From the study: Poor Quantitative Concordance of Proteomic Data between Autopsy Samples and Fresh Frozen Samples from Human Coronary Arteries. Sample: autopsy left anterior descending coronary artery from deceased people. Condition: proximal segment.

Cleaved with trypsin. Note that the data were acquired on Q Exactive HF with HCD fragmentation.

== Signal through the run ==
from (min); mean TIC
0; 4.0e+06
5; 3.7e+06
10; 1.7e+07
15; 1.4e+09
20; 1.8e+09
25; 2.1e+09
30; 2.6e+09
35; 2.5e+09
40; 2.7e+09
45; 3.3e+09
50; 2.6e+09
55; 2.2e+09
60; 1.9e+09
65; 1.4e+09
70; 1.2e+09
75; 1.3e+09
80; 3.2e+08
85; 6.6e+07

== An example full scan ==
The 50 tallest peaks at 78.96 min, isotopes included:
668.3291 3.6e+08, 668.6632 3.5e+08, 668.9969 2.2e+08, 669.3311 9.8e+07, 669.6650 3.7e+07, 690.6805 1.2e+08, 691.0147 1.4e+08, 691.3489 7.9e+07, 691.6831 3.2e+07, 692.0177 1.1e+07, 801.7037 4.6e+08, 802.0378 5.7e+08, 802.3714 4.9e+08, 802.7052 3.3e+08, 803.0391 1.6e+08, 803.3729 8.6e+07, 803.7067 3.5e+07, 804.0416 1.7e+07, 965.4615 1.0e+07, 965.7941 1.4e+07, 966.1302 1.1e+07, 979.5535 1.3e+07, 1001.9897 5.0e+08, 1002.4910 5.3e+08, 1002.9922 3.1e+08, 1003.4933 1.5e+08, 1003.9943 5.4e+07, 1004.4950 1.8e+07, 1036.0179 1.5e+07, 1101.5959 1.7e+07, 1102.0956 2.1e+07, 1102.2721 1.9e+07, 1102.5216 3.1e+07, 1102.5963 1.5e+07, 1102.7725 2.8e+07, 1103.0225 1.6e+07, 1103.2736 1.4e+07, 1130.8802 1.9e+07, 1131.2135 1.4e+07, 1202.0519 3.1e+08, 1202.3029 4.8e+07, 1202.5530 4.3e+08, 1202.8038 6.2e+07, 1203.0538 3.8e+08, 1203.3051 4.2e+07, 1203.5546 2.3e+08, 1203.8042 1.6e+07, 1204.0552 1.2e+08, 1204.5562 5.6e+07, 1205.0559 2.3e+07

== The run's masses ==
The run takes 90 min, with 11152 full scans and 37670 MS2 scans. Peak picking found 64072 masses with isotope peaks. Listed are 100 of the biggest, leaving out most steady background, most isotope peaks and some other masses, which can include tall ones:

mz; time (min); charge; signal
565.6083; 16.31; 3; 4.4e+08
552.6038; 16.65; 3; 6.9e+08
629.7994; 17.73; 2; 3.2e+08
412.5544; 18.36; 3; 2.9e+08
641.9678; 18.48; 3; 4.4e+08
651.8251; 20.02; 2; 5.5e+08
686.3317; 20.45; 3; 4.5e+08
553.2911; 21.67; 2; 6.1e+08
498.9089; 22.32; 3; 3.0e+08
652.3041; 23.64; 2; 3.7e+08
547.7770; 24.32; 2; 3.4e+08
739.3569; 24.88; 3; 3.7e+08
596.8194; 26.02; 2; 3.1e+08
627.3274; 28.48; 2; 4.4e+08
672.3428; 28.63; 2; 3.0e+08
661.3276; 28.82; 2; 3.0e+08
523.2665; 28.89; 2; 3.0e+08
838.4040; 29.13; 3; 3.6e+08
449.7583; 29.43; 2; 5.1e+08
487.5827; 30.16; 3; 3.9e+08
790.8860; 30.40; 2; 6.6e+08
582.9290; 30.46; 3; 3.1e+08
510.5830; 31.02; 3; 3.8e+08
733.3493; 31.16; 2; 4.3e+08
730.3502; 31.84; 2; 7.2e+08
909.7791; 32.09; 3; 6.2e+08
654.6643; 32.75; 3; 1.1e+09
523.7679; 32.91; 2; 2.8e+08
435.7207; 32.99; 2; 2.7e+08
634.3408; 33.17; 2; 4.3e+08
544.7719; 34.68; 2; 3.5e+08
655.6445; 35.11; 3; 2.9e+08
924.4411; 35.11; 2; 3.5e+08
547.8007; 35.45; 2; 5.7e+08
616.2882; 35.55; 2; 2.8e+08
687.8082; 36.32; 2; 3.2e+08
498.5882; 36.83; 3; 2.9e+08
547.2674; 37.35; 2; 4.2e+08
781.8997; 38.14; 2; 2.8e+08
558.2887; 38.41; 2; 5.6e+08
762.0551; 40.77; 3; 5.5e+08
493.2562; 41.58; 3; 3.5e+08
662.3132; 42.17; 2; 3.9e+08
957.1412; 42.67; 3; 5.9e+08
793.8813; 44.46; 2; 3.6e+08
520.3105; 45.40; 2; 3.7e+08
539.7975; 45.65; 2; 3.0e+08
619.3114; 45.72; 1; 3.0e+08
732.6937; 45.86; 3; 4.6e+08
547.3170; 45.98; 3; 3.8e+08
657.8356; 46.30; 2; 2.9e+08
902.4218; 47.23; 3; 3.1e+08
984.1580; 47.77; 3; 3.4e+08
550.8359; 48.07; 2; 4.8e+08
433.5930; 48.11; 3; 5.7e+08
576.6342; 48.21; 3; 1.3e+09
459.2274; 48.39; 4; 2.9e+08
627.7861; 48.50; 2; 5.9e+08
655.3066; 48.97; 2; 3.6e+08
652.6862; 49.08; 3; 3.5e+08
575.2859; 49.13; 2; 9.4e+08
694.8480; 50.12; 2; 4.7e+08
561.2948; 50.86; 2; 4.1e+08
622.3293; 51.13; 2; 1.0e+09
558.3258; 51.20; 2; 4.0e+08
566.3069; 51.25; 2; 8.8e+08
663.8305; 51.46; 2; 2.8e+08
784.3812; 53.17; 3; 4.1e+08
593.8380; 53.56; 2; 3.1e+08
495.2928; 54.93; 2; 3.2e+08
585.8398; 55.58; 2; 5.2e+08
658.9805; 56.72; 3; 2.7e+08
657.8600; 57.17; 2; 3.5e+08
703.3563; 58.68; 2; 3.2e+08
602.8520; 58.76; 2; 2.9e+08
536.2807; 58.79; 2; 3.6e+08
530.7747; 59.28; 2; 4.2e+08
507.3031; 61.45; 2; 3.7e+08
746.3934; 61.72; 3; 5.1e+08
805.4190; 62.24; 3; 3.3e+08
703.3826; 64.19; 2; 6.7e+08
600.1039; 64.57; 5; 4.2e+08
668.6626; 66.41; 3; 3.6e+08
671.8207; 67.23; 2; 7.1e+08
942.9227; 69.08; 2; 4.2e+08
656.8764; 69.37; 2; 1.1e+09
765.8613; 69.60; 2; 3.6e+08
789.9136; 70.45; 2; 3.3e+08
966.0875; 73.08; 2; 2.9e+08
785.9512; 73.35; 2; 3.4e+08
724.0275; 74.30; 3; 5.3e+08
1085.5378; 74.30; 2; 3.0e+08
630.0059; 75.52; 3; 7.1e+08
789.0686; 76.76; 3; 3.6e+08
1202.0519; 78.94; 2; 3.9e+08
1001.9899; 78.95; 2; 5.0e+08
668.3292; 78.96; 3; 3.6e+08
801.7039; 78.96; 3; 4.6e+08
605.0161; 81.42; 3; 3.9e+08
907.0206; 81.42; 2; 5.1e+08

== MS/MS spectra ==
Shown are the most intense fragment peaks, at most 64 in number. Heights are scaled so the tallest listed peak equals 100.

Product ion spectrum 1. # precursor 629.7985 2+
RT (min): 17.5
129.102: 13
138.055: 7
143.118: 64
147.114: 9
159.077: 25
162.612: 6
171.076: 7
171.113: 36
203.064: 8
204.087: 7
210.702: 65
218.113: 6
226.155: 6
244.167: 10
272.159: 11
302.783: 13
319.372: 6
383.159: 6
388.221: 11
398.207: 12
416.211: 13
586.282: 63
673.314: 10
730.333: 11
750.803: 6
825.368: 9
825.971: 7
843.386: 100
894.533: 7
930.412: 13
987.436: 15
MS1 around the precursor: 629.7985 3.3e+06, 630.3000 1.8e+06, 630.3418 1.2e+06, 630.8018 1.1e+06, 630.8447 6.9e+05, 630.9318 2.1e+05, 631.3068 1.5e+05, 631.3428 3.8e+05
Interpretation: GLTGSP(ox)GSP(ox)GPDGK
Estimated probability: 70%
Alternative assignments: GLTGSP(ox)GSPGP(ox)DGK 5%
Too few site-determining ions to place the modification firmly.
From: Collagen alpha-1(I) chain (COL1A1, P02452), if the peptide is right
Fragment ions (best match): {"y1": 147.114, "y8": 730.333, "y10": 930.412, "y11": 987.436, "b2": 171.113, "b3": 272.159, "b5": 416.211, "b7": 586.282, "b8": 673.314, "b10": 843.386, "y1-H2O": 129.102, "b5-H2O": 398.207, "b10-H2O": 825.368, "a2": 143.118, "a3": 244.167, "a5": 388.221, "TG internal": 159.077, "P(ox)G internal": 171.076}

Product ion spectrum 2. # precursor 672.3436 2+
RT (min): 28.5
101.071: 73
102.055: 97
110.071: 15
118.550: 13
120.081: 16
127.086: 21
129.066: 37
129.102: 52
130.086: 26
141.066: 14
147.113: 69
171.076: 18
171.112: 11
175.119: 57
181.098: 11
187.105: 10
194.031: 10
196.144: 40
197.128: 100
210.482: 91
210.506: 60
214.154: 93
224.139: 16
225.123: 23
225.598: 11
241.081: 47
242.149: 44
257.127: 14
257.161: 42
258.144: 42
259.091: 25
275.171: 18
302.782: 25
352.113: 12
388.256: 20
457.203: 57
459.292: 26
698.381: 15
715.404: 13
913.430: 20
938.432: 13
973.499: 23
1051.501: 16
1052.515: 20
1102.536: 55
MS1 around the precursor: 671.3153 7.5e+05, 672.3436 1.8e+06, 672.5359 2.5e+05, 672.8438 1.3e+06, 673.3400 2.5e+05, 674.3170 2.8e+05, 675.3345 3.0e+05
Interpretation: QLEEEQQALQK
Estimated probability: 99%
From: Tropomyosin beta chain (TPM2, P07951)
Fragment ions: {"y1": 147.113, "y2": 275.171, "y3": 388.256, "y4": 459.292, "y6": 715.404, "y8": 973.499, "y9": 1102.536, "b2": 242.149, "y1-H2O": 129.102, "y1-NH3": 130.086, "y2-H2O": 257.161, "y2-NH3": 258.144, "y6-NH3": 698.381, "b2-H2O": 224.139, "b2-NH3": 225.123, "b8-H2O": 938.432, "b9-H2O": 1051.501, "a1": 101.071, "a2": 214.154, "EQQA internal": 457.203, "imm E": 102.055}

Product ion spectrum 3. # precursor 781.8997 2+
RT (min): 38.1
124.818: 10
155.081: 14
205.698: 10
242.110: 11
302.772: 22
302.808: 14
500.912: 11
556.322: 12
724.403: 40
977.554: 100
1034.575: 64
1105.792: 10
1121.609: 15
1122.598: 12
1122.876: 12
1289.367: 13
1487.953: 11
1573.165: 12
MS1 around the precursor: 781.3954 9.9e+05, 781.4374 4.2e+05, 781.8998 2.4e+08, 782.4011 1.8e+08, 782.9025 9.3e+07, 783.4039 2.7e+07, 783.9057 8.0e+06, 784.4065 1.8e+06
Interpretation: GETGPSGPVGPAGAVGPR
Estimated probability: 90%
From: Collagen alpha-2(I) chain (COL1A2, P08123)
Fragment ions: {"y6": 556.322, "y11": 977.554, "y12": 1034.575, "y13": 1121.609, "GP internal": 155.081}

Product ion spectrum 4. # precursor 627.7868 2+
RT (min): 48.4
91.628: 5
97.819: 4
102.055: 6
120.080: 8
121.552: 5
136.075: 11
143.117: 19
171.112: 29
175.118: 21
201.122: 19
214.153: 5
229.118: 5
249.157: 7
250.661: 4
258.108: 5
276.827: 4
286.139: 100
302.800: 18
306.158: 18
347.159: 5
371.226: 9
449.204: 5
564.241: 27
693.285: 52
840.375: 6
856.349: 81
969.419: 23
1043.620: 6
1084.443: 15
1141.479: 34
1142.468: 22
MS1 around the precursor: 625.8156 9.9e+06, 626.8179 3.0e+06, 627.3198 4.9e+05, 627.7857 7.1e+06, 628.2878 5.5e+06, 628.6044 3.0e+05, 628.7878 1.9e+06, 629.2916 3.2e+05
Interpretation: LGDLYEEEMR
Estimated probability: 99%
From: Vimentin (VIM, P08670)
Fragment ions: {"y1": 175.118, "y2": 306.158, "y4": 564.241, "y5": 693.285, "y6": 856.349, "y9": 1141.479, "b2": 171.112, "b3": 286.139, "a2": 143.117, "DL-CO internal": 201.122, "DL internal": 229.118, "GDLY internal": 449.204, "imm E": 102.055, "imm Y": 136.075}

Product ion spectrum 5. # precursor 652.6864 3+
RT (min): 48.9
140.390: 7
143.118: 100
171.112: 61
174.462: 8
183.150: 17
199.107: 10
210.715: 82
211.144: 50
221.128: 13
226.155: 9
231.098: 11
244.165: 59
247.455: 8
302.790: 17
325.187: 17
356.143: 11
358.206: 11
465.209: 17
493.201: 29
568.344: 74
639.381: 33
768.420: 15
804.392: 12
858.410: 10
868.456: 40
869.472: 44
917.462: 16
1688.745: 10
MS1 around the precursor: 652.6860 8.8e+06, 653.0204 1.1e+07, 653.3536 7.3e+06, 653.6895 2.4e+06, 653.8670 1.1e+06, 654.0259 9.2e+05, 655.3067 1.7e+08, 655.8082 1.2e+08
Interpretation: VAPEEHPTLLTEAPLNPK
Estimated probability: 90%
From: Actin, aortic smooth muscle (ACTA2, P62736) (or a close relative)
Fragment ions: {"y2": 244.165, "y3": 358.206, "y5": 568.344, "y6": 639.381, "y7": 768.420, "y8": 869.472, "b2": 171.112, "y2-H2O": 226.155, "a2": 143.118, "PL-CO internal": 183.150, "PT internal": 199.107, "PL internal": 211.144, "TE internal": 231.098, "PLN internal": 325.187, "PEE internal": 356.143, "EHPT internal": 465.209, "PEEH internal": 493.201}

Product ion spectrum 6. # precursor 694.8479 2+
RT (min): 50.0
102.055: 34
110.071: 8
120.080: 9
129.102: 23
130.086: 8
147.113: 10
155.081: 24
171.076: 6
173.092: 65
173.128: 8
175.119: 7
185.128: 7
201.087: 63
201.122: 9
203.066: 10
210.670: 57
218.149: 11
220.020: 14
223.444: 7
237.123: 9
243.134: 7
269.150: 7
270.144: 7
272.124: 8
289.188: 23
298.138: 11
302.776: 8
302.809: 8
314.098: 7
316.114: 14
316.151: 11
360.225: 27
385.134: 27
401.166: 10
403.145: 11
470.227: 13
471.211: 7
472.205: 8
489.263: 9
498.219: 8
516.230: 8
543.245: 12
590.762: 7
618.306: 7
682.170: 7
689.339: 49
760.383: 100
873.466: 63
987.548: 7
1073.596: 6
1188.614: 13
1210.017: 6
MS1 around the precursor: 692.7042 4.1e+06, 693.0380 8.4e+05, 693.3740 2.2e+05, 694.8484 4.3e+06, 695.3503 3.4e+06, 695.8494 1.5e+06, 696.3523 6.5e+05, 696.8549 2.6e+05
Interpretation: AEDSLLAAEEAAAK
Estimated probability: 99%
From: Isoform 6 of Tropomyosin alpha-1 chain (TPM1, P09493-6)
Fragment ions: {"y1": 147.113, "y2": 218.149, "y3": 289.188, "y4": 360.225, "y5": 489.263, "y6": 618.306, "y7": 689.339, "y8": 760.383, "y9": 873.466, "y11": 1073.596, "y12": 1188.614, "b2": 201.087, "b3": 316.114, "b4": 403.145, "b5": 516.230, "y1-H2O": 129.102, "y1-NH3": 130.086, "y2-NH3": 201.122, "b4-H2O": 385.134, "b5-H2O": 498.219, "a2": 173.092, "LA internal": 185.128, "DS internal": 203.066, "AAE internal": 272.124, "DSL-H2O internal": 298.138, "DSL internal": 316.151, "AAEE internal": 401.166, "imm E": 102.055}

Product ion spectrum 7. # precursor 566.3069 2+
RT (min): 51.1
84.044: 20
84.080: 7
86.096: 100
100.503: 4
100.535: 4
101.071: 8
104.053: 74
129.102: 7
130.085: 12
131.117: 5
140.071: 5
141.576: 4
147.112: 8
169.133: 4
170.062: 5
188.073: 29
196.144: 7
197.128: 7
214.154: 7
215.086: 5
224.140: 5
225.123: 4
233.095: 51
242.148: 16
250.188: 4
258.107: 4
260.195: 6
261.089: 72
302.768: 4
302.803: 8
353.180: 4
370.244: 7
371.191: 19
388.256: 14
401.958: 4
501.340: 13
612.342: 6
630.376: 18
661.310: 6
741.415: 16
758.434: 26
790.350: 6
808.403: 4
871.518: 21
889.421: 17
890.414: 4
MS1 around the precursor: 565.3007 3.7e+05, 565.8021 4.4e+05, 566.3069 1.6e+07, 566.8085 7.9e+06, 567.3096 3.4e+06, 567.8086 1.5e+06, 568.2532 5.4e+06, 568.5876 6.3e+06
Interpretation: MELQEIQLK
Estimated probability: 50%
Alternative assignments: MEIQEIQLK 50%
These differ only by I and L, which have the same mass.
From: Tropomyosin alpha-1 chain (TPM1, P09493) (or a close relative)
Fragment ions (best match): {"y1": 147.112, "y2": 260.195, "y3": 388.256, "y4": 501.340, "y5": 630.376, "y6": 758.434, "y7": 871.518, "b2": 261.089, "y1-H2O": 129.102, "y1-NH3": 130.085, "y3-H2O": 370.244, "y6-NH3": 741.415, "a2": 233.095, "LQ-CO internal": 214.154, "LQ internal": 242.148, "QE internal": 258.107, "ELQ-H2O internal": 353.180, "ELQ internal": 371.191, "imm E-H2O": 84.044, "imm K-NH3": 84.080, "imm L/I": 86.096, "imm Q": 101.071, "imm M": 104.053}

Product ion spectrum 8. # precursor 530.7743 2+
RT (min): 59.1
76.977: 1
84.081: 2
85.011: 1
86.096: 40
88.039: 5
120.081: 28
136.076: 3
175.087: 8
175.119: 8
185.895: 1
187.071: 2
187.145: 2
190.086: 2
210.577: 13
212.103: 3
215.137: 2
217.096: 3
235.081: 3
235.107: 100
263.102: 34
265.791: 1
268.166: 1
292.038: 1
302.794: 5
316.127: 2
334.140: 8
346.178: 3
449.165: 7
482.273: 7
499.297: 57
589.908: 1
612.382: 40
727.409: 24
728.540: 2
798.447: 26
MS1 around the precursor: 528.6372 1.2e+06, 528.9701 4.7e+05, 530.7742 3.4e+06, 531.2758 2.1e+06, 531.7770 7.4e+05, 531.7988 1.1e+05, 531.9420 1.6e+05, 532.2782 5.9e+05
Interpretation: DFADIPNLR
Estimated probability: 99%
From: Mimecan (OGN, P20774)
Fragment ions: {"y1": 175.119, "y4": 499.297, "y5": 612.382, "y6": 727.409, "y7": 798.447, "b2": 263.102, "b3": 334.140, "b4": 449.165, "y4-NH3": 482.273, "b3-H2O": 316.127, "a1": 88.039, "a2": 235.107, "AD internal": 187.071, "PN internal": 212.103, "imm L/I": 86.096, "imm F": 120.081}

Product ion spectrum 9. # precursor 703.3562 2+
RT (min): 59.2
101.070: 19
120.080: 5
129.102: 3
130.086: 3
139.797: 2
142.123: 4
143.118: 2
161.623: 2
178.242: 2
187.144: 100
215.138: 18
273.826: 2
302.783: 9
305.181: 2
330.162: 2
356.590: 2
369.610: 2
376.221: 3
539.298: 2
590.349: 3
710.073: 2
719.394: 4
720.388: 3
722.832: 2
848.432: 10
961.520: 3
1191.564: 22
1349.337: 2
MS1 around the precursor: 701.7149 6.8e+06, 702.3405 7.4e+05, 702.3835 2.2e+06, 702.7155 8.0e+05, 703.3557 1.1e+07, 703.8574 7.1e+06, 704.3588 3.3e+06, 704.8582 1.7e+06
Interpretation: TIDDLEETLASAK
Estimated probability: 99%
From: Isoform 2 of Tropomyosin beta chain (TPM2, P07951-2) (or a close relative)
Fragment ions: {"y3": 305.181, "y4": 376.221, "y6": 590.349, "y7": 719.394, "y8": 848.432, "y9": 961.520, "y11": 1191.564, "b2": 215.138, "b3": 330.162, "y1-H2O": 129.102, "y1-NH3": 130.086, "a2": 187.144}

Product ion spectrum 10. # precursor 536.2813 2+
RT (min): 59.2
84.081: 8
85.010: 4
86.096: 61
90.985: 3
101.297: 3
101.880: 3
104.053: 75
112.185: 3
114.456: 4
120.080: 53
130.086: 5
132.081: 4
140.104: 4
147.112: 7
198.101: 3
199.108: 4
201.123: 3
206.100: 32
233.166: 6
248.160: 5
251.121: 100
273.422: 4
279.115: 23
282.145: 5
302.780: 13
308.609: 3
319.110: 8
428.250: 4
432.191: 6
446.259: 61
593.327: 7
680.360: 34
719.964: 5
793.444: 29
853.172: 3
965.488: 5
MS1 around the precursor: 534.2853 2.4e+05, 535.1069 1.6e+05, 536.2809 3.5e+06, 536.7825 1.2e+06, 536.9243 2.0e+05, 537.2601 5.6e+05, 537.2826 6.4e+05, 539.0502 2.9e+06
Interpretation: MFLSFPTTK
Estimated probability: 99%
From: Hemoglobin subunit alpha (HBA1, P69905) (or a close relative)
Fragment ions: {"y1": 147.112, "y2": 248.160, "y4": 446.259, "y5": 593.327, "y6": 680.360, "y7": 793.444, "b2": 279.115, "y1-NH3": 130.086, "y4-H2O": 428.250, "a2": 251.121, "PT internal": 199.108, "LS internal": 201.123, "imm K-NH3": 84.081, "imm L/I": 86.096, "imm M": 104.053, "imm F": 120.080}

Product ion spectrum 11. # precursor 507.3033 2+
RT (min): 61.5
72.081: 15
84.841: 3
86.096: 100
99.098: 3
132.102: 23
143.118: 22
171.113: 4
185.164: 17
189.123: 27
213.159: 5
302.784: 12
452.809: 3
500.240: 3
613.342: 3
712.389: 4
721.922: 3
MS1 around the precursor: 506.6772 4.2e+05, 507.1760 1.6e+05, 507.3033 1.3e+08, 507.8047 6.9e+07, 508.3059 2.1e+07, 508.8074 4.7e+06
Interpretation: LVAASQAALGL
Estimated probability: 90%
From: Albumin (ALB, P02768)
Fragment ions: {"y1": 132.102, "y2": 189.123, "b2": 213.159, "b8": 712.389, "y2-H2O": 171.113, "a2": 185.164, "imm V": 72.081, "imm L/I": 86.096}

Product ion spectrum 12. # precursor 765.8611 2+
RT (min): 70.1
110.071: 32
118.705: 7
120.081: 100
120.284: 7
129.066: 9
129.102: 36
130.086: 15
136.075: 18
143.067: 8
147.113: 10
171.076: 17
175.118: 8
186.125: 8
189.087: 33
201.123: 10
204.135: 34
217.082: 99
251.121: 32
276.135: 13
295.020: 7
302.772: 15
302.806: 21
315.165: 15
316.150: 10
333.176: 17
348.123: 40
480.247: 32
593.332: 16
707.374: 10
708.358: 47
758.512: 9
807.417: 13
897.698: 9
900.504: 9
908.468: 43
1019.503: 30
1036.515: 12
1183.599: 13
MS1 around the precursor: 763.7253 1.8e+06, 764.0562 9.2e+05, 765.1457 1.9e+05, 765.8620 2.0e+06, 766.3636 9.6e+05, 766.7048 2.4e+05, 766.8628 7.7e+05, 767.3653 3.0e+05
Interpretation: TDMFQTVDLFEGK
Estimated probability: 99%
From: Transgelin (TAGLN, Q01995)
Fragment ions: {"y1": 147.113, "y2": 204.135, "y3": 333.176, "y4": 480.247, "y5": 593.332, "y6": 708.358, "y7": 807.417, "y8": 908.468, "y9": 1036.515, "y10": 1183.599, "b2": 217.082, "b3": 348.123, "y1-H2O": 129.102, "y1-NH3": 130.086, "y2-H2O": 186.125, "y3-H2O": 315.165, "y3-NH3": 316.150, "y9-NH3": 1019.503, "a2": 189.087, "TV internal": 201.123, "FQ internal": 276.135, "imm F": 120.081}

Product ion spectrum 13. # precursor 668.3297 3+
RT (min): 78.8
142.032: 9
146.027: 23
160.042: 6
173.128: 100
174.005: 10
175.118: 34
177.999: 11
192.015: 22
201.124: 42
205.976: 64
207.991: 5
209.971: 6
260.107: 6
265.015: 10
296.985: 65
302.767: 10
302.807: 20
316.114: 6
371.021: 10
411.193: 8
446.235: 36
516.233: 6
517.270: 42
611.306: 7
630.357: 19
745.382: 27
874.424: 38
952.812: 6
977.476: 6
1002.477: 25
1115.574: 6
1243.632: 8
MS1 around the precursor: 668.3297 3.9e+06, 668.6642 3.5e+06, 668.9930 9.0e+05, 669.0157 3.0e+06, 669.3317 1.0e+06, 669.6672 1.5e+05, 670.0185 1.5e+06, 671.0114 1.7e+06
Interpretation: SLEADLMQLQEDLAAAER
Estimated probability: 99%
From: Myosin-11 (MYH11, P35749)
Fragment ions: {"y1": 175.118, "y4": 446.235, "y5": 517.270, "y6": 630.357, "y7": 745.382, "y8": 874.424, "y9": 1002.477, "y10": 1115.574, "y11": 1243.632, "b2": 201.124, "b5": 516.233, "b6-H2O": 611.306, "a2": 173.128, "MQ internal": 260.107, "EAD internal": 316.114}

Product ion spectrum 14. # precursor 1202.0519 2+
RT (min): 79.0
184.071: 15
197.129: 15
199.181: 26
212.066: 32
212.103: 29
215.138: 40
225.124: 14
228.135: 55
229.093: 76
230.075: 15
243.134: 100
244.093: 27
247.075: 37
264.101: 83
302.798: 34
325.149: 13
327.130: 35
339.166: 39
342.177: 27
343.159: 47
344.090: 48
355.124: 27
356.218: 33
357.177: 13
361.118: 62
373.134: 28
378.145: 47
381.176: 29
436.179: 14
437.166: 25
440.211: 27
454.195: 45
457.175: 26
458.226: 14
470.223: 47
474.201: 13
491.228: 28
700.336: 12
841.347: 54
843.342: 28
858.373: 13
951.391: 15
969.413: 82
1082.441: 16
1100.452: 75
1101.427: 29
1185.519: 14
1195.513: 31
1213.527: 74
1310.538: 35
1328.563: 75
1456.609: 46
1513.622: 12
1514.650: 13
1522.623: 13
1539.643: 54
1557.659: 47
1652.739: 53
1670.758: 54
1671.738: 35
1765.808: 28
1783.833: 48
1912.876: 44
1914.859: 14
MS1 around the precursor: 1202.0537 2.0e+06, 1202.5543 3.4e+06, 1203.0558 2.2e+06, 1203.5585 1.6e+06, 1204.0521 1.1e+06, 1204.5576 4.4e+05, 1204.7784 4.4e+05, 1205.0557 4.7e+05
Interpretation: EENLSMHQMLDQTLLELNNM
Estimated probability: 99%
From: Isoform 3 of Tropomyosin alpha-1 chain (TPM1, P09493-3) (or a close relative)
Fragment ions: {"y2": 264.101, "y3": 378.145, "y4": 491.228, "b3": 373.134, "b7": 841.347, "b8": 969.413, "b9": 1100.452, "b10": 1213.527, "b11": 1328.563, "b12": 1456.609, "b13": 1557.659, "b14": 1670.758, "b15": 1783.833, "b16": 1912.876, "y2-NH3": 247.075, "y3-NH3": 361.118, "y4-NH3": 474.201, "b3-H2O": 355.124, "b8-H2O": 951.391, "b9-H2O": 1082.441, "b10-H2O": 1195.513, "b11-H2O": 1310.538, "b13-H2O": 1539.643, "b14-H2O": 1652.739, "b15-H2O": 1765.808, "TL-H2O internal": 197.129, "TL internal": 215.138, "LE-H2O internal": 225.124, "NL internal": 228.135, "NN internal": 229.093, "LE internal": 243.134, "EN internal": 244.093, "ENL-H2O internal": 339.166, "LNN internal": 342.177, "LLE internal": 356.218, "ENL internal": 357.177, "LDQT internal": 458.226}

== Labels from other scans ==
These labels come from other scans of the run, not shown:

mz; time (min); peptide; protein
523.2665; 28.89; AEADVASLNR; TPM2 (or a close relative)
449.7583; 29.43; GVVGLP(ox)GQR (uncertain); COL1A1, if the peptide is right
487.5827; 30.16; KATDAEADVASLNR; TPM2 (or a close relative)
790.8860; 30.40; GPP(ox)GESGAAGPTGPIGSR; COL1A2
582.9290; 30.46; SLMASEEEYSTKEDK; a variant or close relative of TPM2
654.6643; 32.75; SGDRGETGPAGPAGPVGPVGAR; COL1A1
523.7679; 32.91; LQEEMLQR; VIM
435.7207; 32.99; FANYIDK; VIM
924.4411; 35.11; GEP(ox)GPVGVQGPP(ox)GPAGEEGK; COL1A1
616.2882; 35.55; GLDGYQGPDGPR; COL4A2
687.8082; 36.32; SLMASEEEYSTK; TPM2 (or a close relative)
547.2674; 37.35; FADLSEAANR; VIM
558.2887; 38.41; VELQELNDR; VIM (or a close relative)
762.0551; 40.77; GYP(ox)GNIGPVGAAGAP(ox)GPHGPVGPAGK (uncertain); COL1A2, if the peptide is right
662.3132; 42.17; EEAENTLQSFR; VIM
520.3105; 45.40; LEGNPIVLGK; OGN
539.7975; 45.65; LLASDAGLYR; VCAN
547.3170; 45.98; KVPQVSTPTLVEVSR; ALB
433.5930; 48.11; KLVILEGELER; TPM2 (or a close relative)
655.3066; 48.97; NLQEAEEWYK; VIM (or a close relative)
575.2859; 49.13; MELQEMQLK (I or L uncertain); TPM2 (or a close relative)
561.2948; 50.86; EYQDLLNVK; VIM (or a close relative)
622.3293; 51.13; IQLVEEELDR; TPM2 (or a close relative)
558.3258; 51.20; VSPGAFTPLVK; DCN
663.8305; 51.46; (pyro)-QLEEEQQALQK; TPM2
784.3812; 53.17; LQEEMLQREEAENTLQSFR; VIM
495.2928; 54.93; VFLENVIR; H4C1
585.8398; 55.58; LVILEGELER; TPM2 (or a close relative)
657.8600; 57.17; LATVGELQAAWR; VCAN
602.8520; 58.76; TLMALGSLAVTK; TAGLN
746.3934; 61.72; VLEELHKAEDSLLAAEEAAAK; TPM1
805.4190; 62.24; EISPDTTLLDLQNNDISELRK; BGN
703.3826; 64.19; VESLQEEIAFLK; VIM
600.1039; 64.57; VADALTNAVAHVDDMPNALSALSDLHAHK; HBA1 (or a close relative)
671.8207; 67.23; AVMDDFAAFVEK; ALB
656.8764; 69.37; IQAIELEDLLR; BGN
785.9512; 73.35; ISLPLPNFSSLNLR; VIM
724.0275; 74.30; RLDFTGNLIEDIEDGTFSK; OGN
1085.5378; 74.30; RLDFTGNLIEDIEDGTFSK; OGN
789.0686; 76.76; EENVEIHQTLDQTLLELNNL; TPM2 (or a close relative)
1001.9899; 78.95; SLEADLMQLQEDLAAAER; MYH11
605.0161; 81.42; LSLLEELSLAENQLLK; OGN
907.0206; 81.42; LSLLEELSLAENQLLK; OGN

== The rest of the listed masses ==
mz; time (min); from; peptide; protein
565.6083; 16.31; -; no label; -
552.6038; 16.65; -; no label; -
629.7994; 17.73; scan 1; GLTGSP(ox)GSP(ox)GPDGK (uncertain); COL1A1, if the peptide is right
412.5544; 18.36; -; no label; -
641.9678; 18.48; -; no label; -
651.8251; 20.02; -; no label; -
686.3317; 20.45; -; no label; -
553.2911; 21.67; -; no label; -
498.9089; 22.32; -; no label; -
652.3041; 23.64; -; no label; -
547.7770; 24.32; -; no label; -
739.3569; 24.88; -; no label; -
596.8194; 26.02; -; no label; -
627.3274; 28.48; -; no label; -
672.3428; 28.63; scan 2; QLEEEQQALQK; TPM2
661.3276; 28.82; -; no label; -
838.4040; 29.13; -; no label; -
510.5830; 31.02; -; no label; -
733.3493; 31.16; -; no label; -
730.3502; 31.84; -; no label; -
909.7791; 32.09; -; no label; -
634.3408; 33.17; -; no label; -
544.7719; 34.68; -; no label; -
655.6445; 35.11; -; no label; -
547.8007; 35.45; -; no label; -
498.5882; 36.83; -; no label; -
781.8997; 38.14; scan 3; GETGPSGPVGPAGAVGPR; COL1A2
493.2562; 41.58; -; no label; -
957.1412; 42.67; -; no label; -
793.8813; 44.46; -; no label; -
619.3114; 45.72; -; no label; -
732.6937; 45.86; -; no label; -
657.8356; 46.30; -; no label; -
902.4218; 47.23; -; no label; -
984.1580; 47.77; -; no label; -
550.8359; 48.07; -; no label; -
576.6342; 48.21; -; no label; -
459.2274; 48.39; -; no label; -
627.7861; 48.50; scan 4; LGDLYEEEMR; VIM
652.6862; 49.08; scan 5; VAPEEHPTLLTEAPLNPK; ACTA2 (or a close relative)
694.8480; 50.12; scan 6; AEDSLLAAEEAAAK; TPM1
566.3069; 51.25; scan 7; MELQEIQLK (I or L uncertain); TPM1 (or a close relative)
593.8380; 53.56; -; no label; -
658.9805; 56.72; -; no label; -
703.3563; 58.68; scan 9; TIDDLEETLASAK; TPM2 (or a close relative)
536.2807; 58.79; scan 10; MFLSFPTTK; HBA1 (or a close relative)
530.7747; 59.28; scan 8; DFADIPNLR; OGN
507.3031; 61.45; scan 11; LVAASQAALGL; ALB
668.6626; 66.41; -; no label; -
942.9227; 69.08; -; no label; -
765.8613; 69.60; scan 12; TDMFQTVDLFEGK; TAGLN
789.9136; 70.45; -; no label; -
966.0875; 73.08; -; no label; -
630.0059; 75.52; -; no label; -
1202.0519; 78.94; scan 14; EENLSMHQMLDQTLLELNNM; TPM1 (or a close relative)
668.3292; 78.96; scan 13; SLEADLMQLQEDLAAAER; MYH11
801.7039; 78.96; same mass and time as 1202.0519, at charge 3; EENLSMHQMLDQTLLELNNM; TPM1 (or a close relative)

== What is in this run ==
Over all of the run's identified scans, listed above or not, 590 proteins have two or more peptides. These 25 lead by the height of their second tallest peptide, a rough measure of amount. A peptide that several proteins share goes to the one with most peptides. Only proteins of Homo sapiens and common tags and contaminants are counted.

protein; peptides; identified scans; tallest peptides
Tropomyosin beta chain (TPM2, P07951); 29; 86; 1.0e+09 9.4e+08 5.7e+08
Vimentin (VIM, P08670); 57; 182; 8.3e+08 6.7e+08 5.9e+08
Collagen alpha-2(I) chain (COL1A2, P08123); 30; 47; 6.6e+08 5.5e+08 2.8e+08
Collagen alpha-1(I) chain (COL1A1, P02452); 32; 69; 1.1e+09 5.1e+08 3.5e+08
Mimecan (OGN, P20774); 25; 59; 5.3e+08 5.1e+08 4.2e+08
Isoform 6 of Tropomyosin alpha-1 chain (TPM1, P09493-6); 6; 12; 5.1e+08 4.7e+08 1.6e+08
Histone H2B type 1-D (H2BC5, P58876) (or a close relative); 6; 14; 4.3e+08 4.3e+08 1.4e+08
Albumin (ALB, P02768); 53; 94; 7.1e+08 4.2e+08 4.2e+08
Hemoglobin subunit alpha (HBA1, P69905); 16; 27; 4.2e+08 3.6e+08 1.2e+08
Versican core protein (VCAN, P13611); 77; 107; 3.6e+08 3.5e+08 3.0e+08
Actin, aortic smooth muscle (ACTA2, P62736) (or a close relative); 30; 65; 3.7e+08 3.5e+08 2.7e+08
Biglycan (BGN, P21810); 28; 66; 1.1e+09 3.3e+08 2.3e+08
Isoform 2 of Tropomyosin beta chain (TPM2, P07951-2) (or a close relative); 6; 29; 3.6e+08 3.2e+08 3.2e+08
Histone H4 (H4C1, P62805); 13; 24; 3.8e+08 3.2e+08 1.9e+08
Transgelin (TAGLN, Q01995); 27; 79; 3.6e+08 2.9e+08 2.6e+08
Myosin light polypeptide 6 (MYL6, P60660); 14; 30; 5.0e+08 2.7e+08 2.3e+08
Tropomyosin alpha-1 chain (TPM1, P09493); 14; 20; 8.8e+08 2.2e+08 1.4e+08
Isoform 3 of Tropomyosin alpha-1 chain (TPM1, P09493-3) (or a close relative); 6; 11; 3.9e+08 2.2e+08 1.9e+07
Collagen alpha-2(IV) chain (COL4A2, P08572); 23; 49; 2.8e+08 2.0e+08 1.9e+08
Calmodulin-1 (CALM1, P0DP23); 16; 22; 2.0e+08 1.8e+08 3.3e+07
Myosin-11 (MYH11, P35749); 92; 143; 5.0e+08 1.7e+08 1.1e+08
Hemoglobin subunit beta (HBB, P68871); 12; 24; 2.4e+08 1.7e+08 1.0e+08
Alpha-1-acid glycoprotein 1 (ORM1, P02763); 12; 23; 1.8e+08 1.7e+08 1.1e+08
Histone H2AX (H2AX, P16104) (or a close relative); 9; 15; 4.1e+08 1.7e+08 1.0e+08
Trypsin (P00761, Sus scrofa), a common contaminant; 4; 7; 2.5e+08 1.7e+08 5.5e+07